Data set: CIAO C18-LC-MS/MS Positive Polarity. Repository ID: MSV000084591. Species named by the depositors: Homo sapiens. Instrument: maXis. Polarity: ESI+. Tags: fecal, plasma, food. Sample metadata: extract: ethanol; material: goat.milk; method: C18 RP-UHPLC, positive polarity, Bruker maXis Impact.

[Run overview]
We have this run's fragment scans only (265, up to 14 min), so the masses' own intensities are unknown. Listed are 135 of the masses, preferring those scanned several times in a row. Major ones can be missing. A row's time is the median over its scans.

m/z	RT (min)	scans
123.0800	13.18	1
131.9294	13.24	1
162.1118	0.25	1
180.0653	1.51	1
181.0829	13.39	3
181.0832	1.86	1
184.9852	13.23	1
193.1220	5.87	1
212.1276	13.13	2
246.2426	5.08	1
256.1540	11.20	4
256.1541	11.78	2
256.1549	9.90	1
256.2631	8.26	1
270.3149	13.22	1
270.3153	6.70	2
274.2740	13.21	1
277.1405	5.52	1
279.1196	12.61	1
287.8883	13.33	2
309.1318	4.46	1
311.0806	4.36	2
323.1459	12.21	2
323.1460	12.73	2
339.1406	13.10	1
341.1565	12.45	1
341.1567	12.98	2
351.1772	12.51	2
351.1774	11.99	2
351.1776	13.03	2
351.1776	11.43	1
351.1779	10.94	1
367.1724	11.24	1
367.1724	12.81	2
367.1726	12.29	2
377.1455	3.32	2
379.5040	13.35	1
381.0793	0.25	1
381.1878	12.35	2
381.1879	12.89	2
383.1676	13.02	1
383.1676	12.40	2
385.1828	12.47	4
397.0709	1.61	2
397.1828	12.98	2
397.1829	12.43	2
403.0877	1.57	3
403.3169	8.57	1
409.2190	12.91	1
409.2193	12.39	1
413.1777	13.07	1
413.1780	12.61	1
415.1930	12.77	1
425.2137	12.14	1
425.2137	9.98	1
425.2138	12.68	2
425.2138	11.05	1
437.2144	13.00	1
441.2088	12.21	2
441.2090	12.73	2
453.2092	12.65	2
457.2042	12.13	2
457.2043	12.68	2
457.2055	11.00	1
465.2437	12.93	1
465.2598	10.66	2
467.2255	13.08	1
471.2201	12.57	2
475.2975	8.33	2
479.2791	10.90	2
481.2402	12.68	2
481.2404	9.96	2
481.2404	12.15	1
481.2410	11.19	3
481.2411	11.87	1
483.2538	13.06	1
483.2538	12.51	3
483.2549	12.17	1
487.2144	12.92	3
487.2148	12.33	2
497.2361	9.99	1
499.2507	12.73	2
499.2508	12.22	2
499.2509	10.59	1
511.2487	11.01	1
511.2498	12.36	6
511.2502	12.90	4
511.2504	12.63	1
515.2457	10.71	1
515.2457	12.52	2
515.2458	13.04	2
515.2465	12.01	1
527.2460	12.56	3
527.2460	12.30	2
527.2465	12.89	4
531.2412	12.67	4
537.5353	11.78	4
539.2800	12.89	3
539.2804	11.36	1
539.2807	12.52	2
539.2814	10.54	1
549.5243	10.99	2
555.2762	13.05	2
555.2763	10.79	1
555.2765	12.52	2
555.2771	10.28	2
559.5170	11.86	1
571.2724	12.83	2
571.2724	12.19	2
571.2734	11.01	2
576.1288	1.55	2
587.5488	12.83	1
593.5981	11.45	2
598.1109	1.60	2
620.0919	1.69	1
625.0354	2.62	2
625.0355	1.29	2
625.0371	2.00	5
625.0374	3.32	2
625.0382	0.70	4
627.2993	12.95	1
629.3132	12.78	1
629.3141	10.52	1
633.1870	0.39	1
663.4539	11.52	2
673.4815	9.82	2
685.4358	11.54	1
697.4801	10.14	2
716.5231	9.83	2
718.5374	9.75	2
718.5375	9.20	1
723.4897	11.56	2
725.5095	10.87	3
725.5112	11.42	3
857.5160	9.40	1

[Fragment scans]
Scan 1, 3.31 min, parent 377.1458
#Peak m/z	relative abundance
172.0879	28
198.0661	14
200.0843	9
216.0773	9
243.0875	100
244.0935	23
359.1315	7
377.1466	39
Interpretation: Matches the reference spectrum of Riboflavin. Formula C17H20N4O6, ion [M+H]+, structure O=c1nc(O)c2nc3cc(C)c(C)cc3n(CC(O)C(O)C(O)CO)c-2n1.
Fragment ions: 198.0661 = C11H8N3O+; 377.1466 = precursor

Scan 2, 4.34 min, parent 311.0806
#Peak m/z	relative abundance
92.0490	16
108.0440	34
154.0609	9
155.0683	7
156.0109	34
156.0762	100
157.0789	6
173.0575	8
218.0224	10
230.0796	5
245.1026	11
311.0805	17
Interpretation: [M+H]+ of C12H14N4O4S, probably Sulfadimethoxine, COc1cc(NS(=O)(=O)c2ccc(N)cc2)nc(OC)n1.
Possible structures for C12H14N4O4S [M+H]+ (probability): Sulfadimethoxine, COc1cc(NS(=O)(=O)c2ccc(N)cc2)nc(OC)n1 0.79; sulphamoprine, COc1cc(OC)nc(NS(=O)(=O)c2ccc(N)cc2)n1 0.09; Sulfadoxine, COc1ncnc(NS(=O)(=O)c2ccc(N)cc2)c1OC 0.05; not listed 0.07
Fragment ions: 92.0490 = C6H6N+ from *c1ccc(N)cc1; 108.0440 = C6H6NO+; 154.0609 = C6H8N3O2+ from *Nc1cc(OC)nc(OC)n1; 156.0109 = C6H6NO2S+ from *S(=O)(=O)c1ccc(N)cc1; 156.0762 = C6H10N3O2+ from *Nc1cc(OC)nc(OC)n1; 218.0224 = C6H8N3O4S+ from *S(=O)(=O)Nc1cc(OC)nc(OC)n1; 245.1026 = C12H13N4O2+ (loss of H2O2S); 311.0805 = precursor

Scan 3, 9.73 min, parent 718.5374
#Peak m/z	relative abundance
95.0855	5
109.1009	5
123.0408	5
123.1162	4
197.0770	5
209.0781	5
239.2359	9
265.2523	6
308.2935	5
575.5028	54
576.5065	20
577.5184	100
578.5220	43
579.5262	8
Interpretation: Fragments are those of a phosphatidylethanolamine. Mass fits PE 34:1, C39H76NO8P, as [M+H]+.
Fragment ions: 95.0855 = C7H11+; 109.1009 = C8H13+; 123.1162 = C9H15+; 239.2359 = C16H31O+; 265.2523 = C18H33O+; 308.2935 = C20H38NO+; 575.5028 = C37H67O4+; 577.5184 = C37H69O4+

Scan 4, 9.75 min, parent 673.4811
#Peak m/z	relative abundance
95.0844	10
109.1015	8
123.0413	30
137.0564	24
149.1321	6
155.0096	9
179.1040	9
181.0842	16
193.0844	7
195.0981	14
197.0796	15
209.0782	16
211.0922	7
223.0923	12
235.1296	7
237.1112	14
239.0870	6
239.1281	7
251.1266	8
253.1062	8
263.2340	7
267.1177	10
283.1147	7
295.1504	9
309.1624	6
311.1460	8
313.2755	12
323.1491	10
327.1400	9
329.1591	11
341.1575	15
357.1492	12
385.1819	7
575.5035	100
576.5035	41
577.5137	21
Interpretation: C37H70O8P+; most likely C37H69O8P as [M+H]+. No structure assigned.

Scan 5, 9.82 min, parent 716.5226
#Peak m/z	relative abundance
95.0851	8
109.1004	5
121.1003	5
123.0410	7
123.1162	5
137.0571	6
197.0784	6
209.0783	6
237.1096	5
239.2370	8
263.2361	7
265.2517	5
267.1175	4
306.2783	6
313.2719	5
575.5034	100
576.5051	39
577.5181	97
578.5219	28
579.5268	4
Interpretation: PE 34:2, C39H74NO8P, [M+H]+; phosphatidylethanolamine by its class-specific fragments.
Fragment ions: 95.0851 = C7H11+; 109.1004 = C8H13+; 121.1003 = C9H13+; 123.1162 = C9H15+; 239.2370 = C16H31O+; 263.2361 = C18H31O+; 265.2517 = C18H33O+; 306.2783 = C20H36NO+; 313.2719 = C19H37O3+; 575.5034 = C37H67O4+; 577.5181 = C37H69O4+

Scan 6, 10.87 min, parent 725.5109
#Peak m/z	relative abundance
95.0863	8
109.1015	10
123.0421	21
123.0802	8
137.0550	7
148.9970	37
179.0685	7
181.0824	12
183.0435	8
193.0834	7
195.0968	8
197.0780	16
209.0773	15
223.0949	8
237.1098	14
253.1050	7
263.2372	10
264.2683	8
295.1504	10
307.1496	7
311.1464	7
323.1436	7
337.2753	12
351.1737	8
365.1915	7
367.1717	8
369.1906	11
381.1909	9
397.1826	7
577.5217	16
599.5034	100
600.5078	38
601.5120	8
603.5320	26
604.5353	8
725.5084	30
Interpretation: [M+H]+ of C41H73O8P; probably CCCCCC=CCC=CCCCCCCCC(=O)OCC(COP(=O)(O)OCC)OC(=O)CCCCCCCC=CCC=CCCCCC or a near isomer. Likely class: Glycerophospholipids.
Possible structures for C41H73O8P [M+H]+ (probability): CCCCCC=CCC=CCCCCCCCC(=O)OCC(COP(=O)(O)OCC)OC(=O)CCCCCCCC=CCC=CCCCCC 0.15; CCC=CCC=CCC=CCCCCCC(=O)OC(COC(=O)CCCCCCCCCC=CCCCCCCCC)COP(=O)(O)OCC 0.11; CCCCC=CCCCCCCCC(=O)OCC(COP(=O)(O)OCC)OC(=O)CCCCCCCCC=CCC=CCC=CCCCCC 0.07; CCCC=CCC=CCCCCCCCC(=O)OCC(COP(=O)(O)OCC)OC(=O)CCCCCCCCCC=CCC=CCCCCC 0.05; CCCCC=CCC=CCCCCCCCC(=O)OCC(COP(=O)(O)OCC)OC(=O)CCCCCCCC=CCC=CCCCCCC 0.05; not listed 0.57
Fragment ions: 95.0863 = C7H11+; 109.1015 = C8H13+; 123.0802 = C8H11O+; 183.0435 = C12H7O2+; 263.2372 = C18H31O+; 307.1496 = C24H19+; 337.2753 = C21H37O3+; 577.5217 = C37H69O4+; 599.5034 = C39H67O4+; 603.5320 = C39H71O4+; 725.5084 = precursor

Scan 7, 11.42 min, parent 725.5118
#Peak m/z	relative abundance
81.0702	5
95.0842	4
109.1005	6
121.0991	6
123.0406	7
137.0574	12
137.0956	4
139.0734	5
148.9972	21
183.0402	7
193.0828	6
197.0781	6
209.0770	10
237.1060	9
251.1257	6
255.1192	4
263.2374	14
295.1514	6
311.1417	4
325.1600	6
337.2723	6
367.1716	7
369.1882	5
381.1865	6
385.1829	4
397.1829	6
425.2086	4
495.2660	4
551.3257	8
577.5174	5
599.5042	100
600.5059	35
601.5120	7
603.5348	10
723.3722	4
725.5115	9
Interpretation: C41H74O8P+; most likely C41H73O8P as [M+H]+. No structure assigned. Likely class: Glycerophospholipids.
Possible structures for C41H73O8P [M+H]+ (probability): CCCCCC=CCC=CCCCCCCCC(=O)OCC(COP(=O)(O)OCC)OC(=O)CCCCCCCC=CCC=CCCCCC 0.23; CCC=CCC=CCC=CCCCCCCCCCC(=O)OC(COC(=O)CCCCCCCC=CCCCCCC)COP(=O)(O)OCC 0.12; CCCCC=CCCCCCCCC(=O)OCC(COP(=O)(O)OCC)OC(=O)CCCCCCCCC=CCC=CCC=CCCCCC 0.04; CCC=CCC=CCC=CCCCCCC(=O)OC(COC(=O)CCCCCCCCCC=CCCCCCCCC)COP(=O)(O)OCC 0.03; not listed 0.58
Fragment ions: 81.0702 = C6H9+; 109.1005 = C8H13+; 137.0956 = C9H13O+; 183.0402 = C5H12O5P+; 263.2374 = C18H31O+; 325.1600 = C24H21O+; 337.2723 = C21H37O3+; 425.2086 = C22H34O6P+; 577.5174 = C37H69O4+; 599.5042 = C39H67O4+; 603.5348 = C39H71O4+; 725.5115 = precursor

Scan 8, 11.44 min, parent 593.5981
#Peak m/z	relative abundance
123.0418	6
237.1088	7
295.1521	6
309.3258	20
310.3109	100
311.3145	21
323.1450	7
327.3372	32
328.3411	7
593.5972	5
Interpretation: [M+H]+ of C38H76N2O2; probably CCCCCCCCCCCCCCCCCC(=O)NCCNC(=O)CCCCCCCCCCCCCCCCC or a near isomer.
Fragment ions: 309.3258 = C20H41N2+; 310.3109 = C20H40NO+; 327.3372 = C20H43N2O+; 593.5972 = precursor

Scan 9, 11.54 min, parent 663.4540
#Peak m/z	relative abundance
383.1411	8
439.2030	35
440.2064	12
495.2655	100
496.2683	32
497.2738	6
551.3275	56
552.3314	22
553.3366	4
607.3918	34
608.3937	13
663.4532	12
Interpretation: [M+H]+, C42H63O4P, CC(C)(C)c1ccc(OP(=O)(Oc2ccc(C(C)(C)C)cc2C(C)(C)C)Oc2ccc(C(C)(C)C)cc2C(C)(C)C)c(C(C)(C)C)c1, Tris(2,4-di-tert-butylphenyl)phosphate [level 2].
Fragment ions: 383.1411 = C22H24O4P+; 439.2030 = C26H32O4P+; 495.2655 = C30H40O4P+; 551.3275 = C34H48O4P+; 607.3918 = C38H56O4P+ (loss of C4H8); 663.4532 = precursor

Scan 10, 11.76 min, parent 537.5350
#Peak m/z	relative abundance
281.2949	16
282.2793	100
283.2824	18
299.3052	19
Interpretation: [M+H]+ of C34H68N2O2; a weak lead is N-[2-(hexadecanoylamino)ethyl]hexadecanamide, CCCCCCCCCCCCCCCC(=O)NCCNC(=O)CCCCCCCCCCCCCCC or something close to it. Likely class: Fatty Acyls.
Fragment ions: 281.2949 = C18H37N2+; 282.2793 = C18H36NO+; 299.3052 = C18H39N2O+

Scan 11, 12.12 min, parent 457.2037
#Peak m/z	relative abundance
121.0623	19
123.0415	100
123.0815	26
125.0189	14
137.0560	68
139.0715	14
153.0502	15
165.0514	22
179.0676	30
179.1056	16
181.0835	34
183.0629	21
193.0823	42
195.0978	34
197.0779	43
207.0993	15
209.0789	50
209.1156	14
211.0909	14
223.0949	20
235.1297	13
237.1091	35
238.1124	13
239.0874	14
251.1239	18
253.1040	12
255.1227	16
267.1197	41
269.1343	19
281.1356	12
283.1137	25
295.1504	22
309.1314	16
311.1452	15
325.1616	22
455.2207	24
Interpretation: C20H34NaO10+; most likely C20H34O10 as [M+Na]+. No structure assigned.
Fragment ions: 123.0815 = C8H11O+; 165.0514 = C7H10NaO3+; 179.1056 = C11H15O2+; 183.0629 = C7H12NaO4+; 207.0993 = C10H16NaO3+; 239.0874 = C10H16NaO5+; 251.1239 = C12H20NaO4+; 253.1040 = C11H18NaO5+; 255.1227 = C13H19O5+; 269.1343 = C12H22NaO5+; 281.1356 = C13H22NaO5+; 283.1137 = C12H20NaO6+; 309.1314 = C14H22NaO6+; 311.1452 = C14H24NaO6+; 325.1616 = C15H26NaO6+

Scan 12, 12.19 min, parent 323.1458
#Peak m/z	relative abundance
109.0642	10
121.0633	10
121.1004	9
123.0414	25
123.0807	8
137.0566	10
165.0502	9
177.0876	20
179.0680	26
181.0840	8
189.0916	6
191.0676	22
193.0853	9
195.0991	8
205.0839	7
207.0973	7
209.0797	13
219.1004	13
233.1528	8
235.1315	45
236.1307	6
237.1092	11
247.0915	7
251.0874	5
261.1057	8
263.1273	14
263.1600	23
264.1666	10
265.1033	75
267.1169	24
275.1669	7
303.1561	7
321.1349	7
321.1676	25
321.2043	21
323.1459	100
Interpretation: C15H24NaO6+; most likely C15H24O6 as [M+Na]+. No structure assigned. A better scan would help confirm this.
Fragment ions: 109.0642 = C7H9O+; 121.1004 = C9H13+; 123.0807 = C8H11O+; 189.0916 = C12H13O2+; 191.0676 = C9H12NaO3+; 205.0839 = C10H14NaO3+; 251.0874 = C11H16NaO5+ (loss of C4H8O); 263.1273 = C15H19O4+; 265.1033 = C12H18NaO5+ (loss of C3H6O); 323.1459 = precursor

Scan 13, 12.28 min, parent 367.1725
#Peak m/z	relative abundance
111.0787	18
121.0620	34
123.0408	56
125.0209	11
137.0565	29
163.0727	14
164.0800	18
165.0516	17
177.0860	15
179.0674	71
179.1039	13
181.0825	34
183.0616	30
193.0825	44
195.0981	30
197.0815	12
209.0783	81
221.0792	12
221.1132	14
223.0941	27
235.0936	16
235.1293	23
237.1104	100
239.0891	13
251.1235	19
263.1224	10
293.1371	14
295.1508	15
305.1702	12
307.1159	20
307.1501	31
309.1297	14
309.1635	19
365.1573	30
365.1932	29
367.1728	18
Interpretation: C17H28NaO7+; most likely C17H28O7 as [M+Na]+. No structure assigned. A better scan would help confirm this.
Fragment ions: 111.0787 = C5H12NaO+; 125.0209 = C4H6NaO3+; 165.0516 = C7H10NaO3+; 179.1039 = C9H16NaO2+; 183.0616 = C7H12NaO4+; 221.0792 = C10H14NaO4+; 221.1132 = C11H18NaO3+; 235.0936 = C11H16NaO4+; 239.0891 = C10H16NaO5+; 251.1235 = C12H20NaO4+; 305.1702 = C16H26NaO4+ (loss of CH2O3); 307.1159 = C14H20NaO6+ (loss of C3H8O); 307.1501 = C15H24NaO5+ (loss of C2H4O2); 309.1297 = C14H22NaO6+ (loss of C3H6O); 367.1728 = precursor

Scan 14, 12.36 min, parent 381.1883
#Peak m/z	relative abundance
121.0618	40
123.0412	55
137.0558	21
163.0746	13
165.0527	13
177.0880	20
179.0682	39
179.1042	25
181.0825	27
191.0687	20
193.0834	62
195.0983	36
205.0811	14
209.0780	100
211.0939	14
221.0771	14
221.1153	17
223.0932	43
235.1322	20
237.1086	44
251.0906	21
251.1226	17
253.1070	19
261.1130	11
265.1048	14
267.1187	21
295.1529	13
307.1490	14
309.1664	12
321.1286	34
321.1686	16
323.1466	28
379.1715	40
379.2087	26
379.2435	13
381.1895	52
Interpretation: C18H30NaO7+; most likely C18H30O7 as [M+Na]+. No structure assigned.
Fragment ions: 165.0527 = C7H10NaO3+; 179.1042 = C9H16NaO2+; 211.0939 = C9H16NaO4+; 221.0771 = C10H14NaO4+; 221.1153 = C11H18NaO3+; 251.0906 = C11H16NaO5+; 253.1070 = C13H17O5+; 261.1130 = C15H17O4+; 265.1048 = C12H18NaO5+; 309.1664 = C15H26NaO5+ (loss of C3H4O2); 321.1286 = C15H22NaO6+ (loss of C3H8O); 381.1895 = precursor

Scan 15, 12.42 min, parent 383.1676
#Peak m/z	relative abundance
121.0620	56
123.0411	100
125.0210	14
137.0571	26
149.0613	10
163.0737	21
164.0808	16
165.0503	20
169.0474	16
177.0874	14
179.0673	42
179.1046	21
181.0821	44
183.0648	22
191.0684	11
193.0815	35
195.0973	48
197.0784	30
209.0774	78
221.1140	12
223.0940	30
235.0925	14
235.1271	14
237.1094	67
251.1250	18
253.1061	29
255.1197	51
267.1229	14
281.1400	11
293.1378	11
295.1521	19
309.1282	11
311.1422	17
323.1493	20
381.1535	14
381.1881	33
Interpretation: C17H28NaO8+; most likely C17H28O8 as [M+Na]+. No structure assigned.
Fragment ions: 125.0210 = C4H6NaO3+; 169.0474 = C6H10NaO4+; 179.1046 = C9H16NaO2+; 183.0648 = C9H11O4+; 191.0684 = C9H12NaO3+; 221.1140 = C11H18NaO3+; 235.0925 = C11H16NaO4+; 251.1250 = C12H20NaO4+; 255.1197 = C11H20NaO5+; 281.1400 = C15H21O5+; 323.1493 = C17H23O6+

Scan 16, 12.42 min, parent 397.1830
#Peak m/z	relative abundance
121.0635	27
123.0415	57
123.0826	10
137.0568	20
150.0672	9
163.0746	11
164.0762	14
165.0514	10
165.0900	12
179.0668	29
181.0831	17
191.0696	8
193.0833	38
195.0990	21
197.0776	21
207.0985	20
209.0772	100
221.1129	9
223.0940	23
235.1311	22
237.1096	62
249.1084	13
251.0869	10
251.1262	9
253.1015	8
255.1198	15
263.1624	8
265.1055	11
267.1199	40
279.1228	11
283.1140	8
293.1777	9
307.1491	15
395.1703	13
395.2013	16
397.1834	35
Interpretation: C18H30NaO8+; most likely C18H30O8 as [M+Na]+. No structure assigned.
Fragment ions: 165.0514 = C7H10NaO3+; 165.0900 = C10H13O2+; 191.0696 = C11H11O3+; 207.0985 = C10H16NaO3+; 249.1084 = C12H18NaO4+; 251.1262 = C12H20NaO4+; 255.1198 = C11H20NaO5+; 265.1055 = C12H18NaO5+; 279.1228 = C15H19O5+; 283.1140 = C12H20NaO6+; 307.1491 = C15H24NaO5+ (loss of C3H6O3); 397.1834 = precursor

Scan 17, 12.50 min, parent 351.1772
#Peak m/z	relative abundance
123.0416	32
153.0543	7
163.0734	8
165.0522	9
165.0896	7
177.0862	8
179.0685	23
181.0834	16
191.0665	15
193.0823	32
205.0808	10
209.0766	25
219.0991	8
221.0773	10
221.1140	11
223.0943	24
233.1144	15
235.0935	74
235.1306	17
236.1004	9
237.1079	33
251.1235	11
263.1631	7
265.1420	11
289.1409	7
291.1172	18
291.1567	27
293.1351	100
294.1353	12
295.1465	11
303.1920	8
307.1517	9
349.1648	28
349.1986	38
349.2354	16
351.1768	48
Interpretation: C17H28NaO6+; most likely C17H28O6 as [M+Na]+. No structure assigned.
Fragment ions: 153.0543 = C8H9O3+; 165.0522 = C7H10NaO3+; 165.0896 = C8H14NaO2+; 191.0665 = C9H12NaO3+; 219.0991 = C11H16NaO3+; 221.0773 = C10H14NaO4+; 221.1140 = C11H18NaO3+; 233.1144 = C12H18NaO3+; 235.0935 = C11H16NaO4+; 251.1235 = C12H20NaO4+; 289.1409 = C15H22NaO4+ (loss of C2H6O2); 291.1567 = C15H24NaO4+ (loss of C2H4O2); 293.1351 = C14H22NaO5+ (loss of C3H6O); 351.1768 = precursor

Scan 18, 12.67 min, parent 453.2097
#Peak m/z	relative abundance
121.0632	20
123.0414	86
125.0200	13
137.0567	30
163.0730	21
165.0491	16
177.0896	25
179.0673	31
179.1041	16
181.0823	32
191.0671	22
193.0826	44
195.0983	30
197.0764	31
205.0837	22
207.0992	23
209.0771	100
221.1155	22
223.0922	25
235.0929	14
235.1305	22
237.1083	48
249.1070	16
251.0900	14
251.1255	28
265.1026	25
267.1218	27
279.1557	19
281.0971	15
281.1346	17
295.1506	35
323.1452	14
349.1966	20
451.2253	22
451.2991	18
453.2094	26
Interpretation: C21H34NaO9+; most likely C21H34O9 as [M+Na]+. No structure assigned.
Fragment ions: 125.0200 = C4H6NaO3+; 179.1041 = C9H16NaO2+; 191.0671 = C9H12NaO3+; 205.0837 = C10H14NaO3+; 207.0992 = C10H16NaO3+; 235.0929 = C11H16NaO4+; 251.1255 = C12H20NaO4+; 265.1026 = C12H18NaO5+; 279.1557 = C14H24NaO4+; 281.1346 = C13H22NaO5+; 323.1452 = C15H24NaO6+; 349.1966 = C18H30NaO5+; 453.2094 = precursor

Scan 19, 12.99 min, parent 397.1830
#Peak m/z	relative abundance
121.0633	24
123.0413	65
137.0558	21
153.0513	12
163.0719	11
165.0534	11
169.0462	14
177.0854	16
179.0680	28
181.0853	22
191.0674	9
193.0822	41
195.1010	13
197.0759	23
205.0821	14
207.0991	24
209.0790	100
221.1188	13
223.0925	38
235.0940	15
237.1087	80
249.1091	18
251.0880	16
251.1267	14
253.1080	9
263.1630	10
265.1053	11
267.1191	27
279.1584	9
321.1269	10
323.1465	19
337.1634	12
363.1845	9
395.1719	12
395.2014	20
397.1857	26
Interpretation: C18H30NaO8+; most likely C18H30O8 as [M+Na]+. No structure assigned.
Fragment ions: 153.0513 = C6H10NaO3+; 165.0534 = C9H9O3+; 169.0462 = C6H10NaO4+; 191.0674 = C9H12NaO3+; 205.0821 = C10H14NaO3+; 207.0991 = C10H16NaO3+; 235.0940 = C11H16NaO4+; 249.1091 = C12H18NaO4+; 251.0880 = C11H16NaO5+; 253.1080 = C13H17O5+; 265.1053 = C12H18NaO5+; 397.1857 = precursor

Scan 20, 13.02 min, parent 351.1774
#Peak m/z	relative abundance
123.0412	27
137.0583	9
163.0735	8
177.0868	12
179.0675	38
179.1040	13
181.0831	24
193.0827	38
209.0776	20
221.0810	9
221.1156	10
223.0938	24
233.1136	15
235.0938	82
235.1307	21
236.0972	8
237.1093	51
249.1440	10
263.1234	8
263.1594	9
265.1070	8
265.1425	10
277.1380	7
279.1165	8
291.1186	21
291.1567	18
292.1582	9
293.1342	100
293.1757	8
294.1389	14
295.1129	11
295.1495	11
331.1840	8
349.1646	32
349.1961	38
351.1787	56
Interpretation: C17H28NaO6+; most likely C17H28O6 as [M+Na]+. No structure assigned.
Fragment ions: 179.1040 = C9H16NaO2+; 233.1136 = C12H18NaO3+; 235.0938 = C11H16NaO4+; 263.1234 = C13H20NaO4+ (loss of C4H8O2); 291.1186 = C14H20NaO5+ (loss of C3H8O); 291.1567 = C15H24NaO4+ (loss of C2H4O2); 293.1342 = C14H22NaO5+ (loss of C3H6O); 293.1757 = C17H25O4+; 295.1129 = C13H20NaO6+ (loss of C4H8); 351.1787 = precursor

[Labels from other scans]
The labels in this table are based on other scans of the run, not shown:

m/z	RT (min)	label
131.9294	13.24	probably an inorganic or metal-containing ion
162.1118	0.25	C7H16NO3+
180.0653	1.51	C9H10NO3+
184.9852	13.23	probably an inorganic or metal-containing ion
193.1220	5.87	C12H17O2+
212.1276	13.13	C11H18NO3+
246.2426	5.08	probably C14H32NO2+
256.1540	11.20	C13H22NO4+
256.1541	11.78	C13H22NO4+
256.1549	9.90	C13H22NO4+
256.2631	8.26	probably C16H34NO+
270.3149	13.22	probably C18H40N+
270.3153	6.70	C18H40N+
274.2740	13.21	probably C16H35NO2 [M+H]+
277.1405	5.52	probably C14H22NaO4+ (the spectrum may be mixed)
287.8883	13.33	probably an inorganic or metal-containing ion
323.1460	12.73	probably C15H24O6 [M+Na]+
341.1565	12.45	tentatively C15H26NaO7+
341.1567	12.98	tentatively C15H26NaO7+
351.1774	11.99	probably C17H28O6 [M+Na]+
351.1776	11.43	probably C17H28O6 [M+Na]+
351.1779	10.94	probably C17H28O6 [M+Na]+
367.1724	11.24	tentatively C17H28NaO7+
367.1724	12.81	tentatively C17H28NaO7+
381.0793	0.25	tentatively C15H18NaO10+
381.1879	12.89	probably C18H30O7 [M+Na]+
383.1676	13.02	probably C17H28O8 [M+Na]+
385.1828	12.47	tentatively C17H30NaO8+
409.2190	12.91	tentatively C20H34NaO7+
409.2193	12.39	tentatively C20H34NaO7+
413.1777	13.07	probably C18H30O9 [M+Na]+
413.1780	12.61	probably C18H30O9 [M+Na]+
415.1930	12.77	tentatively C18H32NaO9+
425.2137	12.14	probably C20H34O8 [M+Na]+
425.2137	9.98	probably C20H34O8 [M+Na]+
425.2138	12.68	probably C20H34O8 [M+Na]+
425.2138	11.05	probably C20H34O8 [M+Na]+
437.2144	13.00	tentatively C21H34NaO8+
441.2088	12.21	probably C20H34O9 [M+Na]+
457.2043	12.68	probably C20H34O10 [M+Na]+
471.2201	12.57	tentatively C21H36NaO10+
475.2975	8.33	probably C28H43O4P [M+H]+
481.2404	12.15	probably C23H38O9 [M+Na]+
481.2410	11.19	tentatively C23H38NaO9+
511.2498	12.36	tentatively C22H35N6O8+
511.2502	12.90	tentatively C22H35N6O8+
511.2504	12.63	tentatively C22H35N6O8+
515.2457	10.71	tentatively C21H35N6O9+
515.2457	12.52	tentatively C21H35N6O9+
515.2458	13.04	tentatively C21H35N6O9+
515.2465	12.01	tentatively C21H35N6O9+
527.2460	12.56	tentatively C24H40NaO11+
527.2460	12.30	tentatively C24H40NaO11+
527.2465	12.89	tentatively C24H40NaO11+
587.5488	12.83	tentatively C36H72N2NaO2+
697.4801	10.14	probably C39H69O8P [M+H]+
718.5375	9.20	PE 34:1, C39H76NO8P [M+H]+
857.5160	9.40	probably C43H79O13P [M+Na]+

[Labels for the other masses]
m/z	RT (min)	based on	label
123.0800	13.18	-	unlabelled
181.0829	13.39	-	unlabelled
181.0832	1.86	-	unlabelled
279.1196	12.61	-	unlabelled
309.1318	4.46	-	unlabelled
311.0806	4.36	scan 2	likely Sulfadimethoxine, C12H14N4O4S [M+H]+, often an added standard
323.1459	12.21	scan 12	probably C15H24O6 [M+Na]+
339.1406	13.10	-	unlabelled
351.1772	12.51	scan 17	probably C17H28O6 [M+Na]+
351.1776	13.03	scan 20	probably C17H28O6 [M+Na]+
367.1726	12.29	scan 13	probably C17H28O7 [M+Na]+
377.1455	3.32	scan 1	putatively Riboflavin, C17H20N4O6 [M+H]+
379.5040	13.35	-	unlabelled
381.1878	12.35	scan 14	probably C18H30O7 [M+Na]+
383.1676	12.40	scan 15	probably C17H28O8 [M+Na]+
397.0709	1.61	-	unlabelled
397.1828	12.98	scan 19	probably C18H30O8 [M+Na]+
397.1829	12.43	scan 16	probably C18H30O8 [M+Na]+
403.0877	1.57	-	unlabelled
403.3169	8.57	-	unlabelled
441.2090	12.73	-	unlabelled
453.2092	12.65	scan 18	probably C21H34O9 [M+Na]+
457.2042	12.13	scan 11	probably C20H34O10 [M+Na]+
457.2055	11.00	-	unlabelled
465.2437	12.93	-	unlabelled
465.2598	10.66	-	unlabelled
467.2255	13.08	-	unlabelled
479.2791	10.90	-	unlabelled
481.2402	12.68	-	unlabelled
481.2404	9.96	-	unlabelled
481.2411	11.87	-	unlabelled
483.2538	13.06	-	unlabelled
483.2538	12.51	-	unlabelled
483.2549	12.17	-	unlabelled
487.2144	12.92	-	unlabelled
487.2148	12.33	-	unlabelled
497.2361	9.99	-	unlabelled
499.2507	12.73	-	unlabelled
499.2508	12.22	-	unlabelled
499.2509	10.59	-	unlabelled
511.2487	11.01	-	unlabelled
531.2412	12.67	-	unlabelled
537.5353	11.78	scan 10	tentatively N-[2-(hexadecanoylamino)ethyl]hexadecanamide or an isomer, C34H68N2O2 [M+H]+, usually a lab contaminant
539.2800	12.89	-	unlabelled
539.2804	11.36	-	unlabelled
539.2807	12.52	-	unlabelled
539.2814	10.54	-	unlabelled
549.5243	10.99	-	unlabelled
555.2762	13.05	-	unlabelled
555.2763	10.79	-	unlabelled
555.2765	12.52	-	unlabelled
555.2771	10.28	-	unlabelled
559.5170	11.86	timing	probably [M+Na]+ of the molecule that gives 537.5353 (tentatively N-[2-(hexadecanoylamino)ethyl]hexadecanamide or an isomer), usually a lab contaminant
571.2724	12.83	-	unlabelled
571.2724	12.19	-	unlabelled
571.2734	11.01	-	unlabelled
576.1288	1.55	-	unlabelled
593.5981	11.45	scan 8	likely CCCCCCCCCCCCCCCCCC(=O)NCCNC(=O)CCCCCCCCCCCCCCCCC or an isomer, C38H76N2O2 [M+H]+, usually a lab contaminant
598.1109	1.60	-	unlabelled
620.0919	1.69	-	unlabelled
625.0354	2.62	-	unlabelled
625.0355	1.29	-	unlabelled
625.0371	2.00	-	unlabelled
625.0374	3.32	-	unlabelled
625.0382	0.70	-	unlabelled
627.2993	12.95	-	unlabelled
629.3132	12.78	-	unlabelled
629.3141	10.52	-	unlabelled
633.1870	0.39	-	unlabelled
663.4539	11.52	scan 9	putatively Tris(2,4-di-tert-butylphenyl)phosphate, C42H63O4P [M+H]+, usually a lab contaminant
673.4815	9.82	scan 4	probably C37H69O8P [M+H]+
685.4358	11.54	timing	probably [M+Na]+ of the molecule that gives 663.4539 (putatively Tris(2,4-di-tert-butylphenyl)phosphate), usually a lab contaminant
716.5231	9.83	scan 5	PE 34:2, C39H74NO8P [M+H]+
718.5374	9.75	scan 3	PE 34:1, C39H76NO8P [M+H]+
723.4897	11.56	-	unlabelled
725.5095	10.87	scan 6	likely CCCCCC=CCC=CCCCCCCCC(=O)OCC(COP(=O)(O)OCC)OC(=O)CCCCCCCC=CCC=CCCCCC or an isomer, C41H73O8P [M+H]+
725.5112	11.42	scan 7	probably C41H73O8P [M+H]+

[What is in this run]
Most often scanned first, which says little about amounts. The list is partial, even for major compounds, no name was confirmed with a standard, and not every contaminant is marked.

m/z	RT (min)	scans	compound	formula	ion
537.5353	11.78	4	tentatively N-[2-(hexadecanoylamino)ethyl]hexadecanamide or an isomer, usually a lab contaminant	C34H68N2O2	[M+H]+
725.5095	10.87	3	likely CCCCCC=CCC=CCCCCCCCC(=O)OCC(COP(=O)(O)OCC)OC(=O)CCCCCCCC=CCC=CCCCCC or an isomer	C41H73O8P	[M+H]+
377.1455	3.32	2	putatively Riboflavin	C17H20N4O6	[M+H]+
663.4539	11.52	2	putatively Tris(2,4-di-tert-butylphenyl)phosphate, usually a lab contaminant	C42H63O4P	[M+H]+
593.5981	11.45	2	likely CCCCCCCCCCCCCCCCCC(=O)NCCNC(=O)CCCCCCCCCCCCCCCCC or an isomer, usually a lab contaminant	C38H76N2O2	[M+H]+
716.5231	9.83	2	PE 34:2	C39H74NO8P	[M+H]+
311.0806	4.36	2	likely Sulfadimethoxine, often an added standard	C12H14N4O4S	[M+H]+
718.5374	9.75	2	PE 34:1	C39H76NO8P	[M+H]+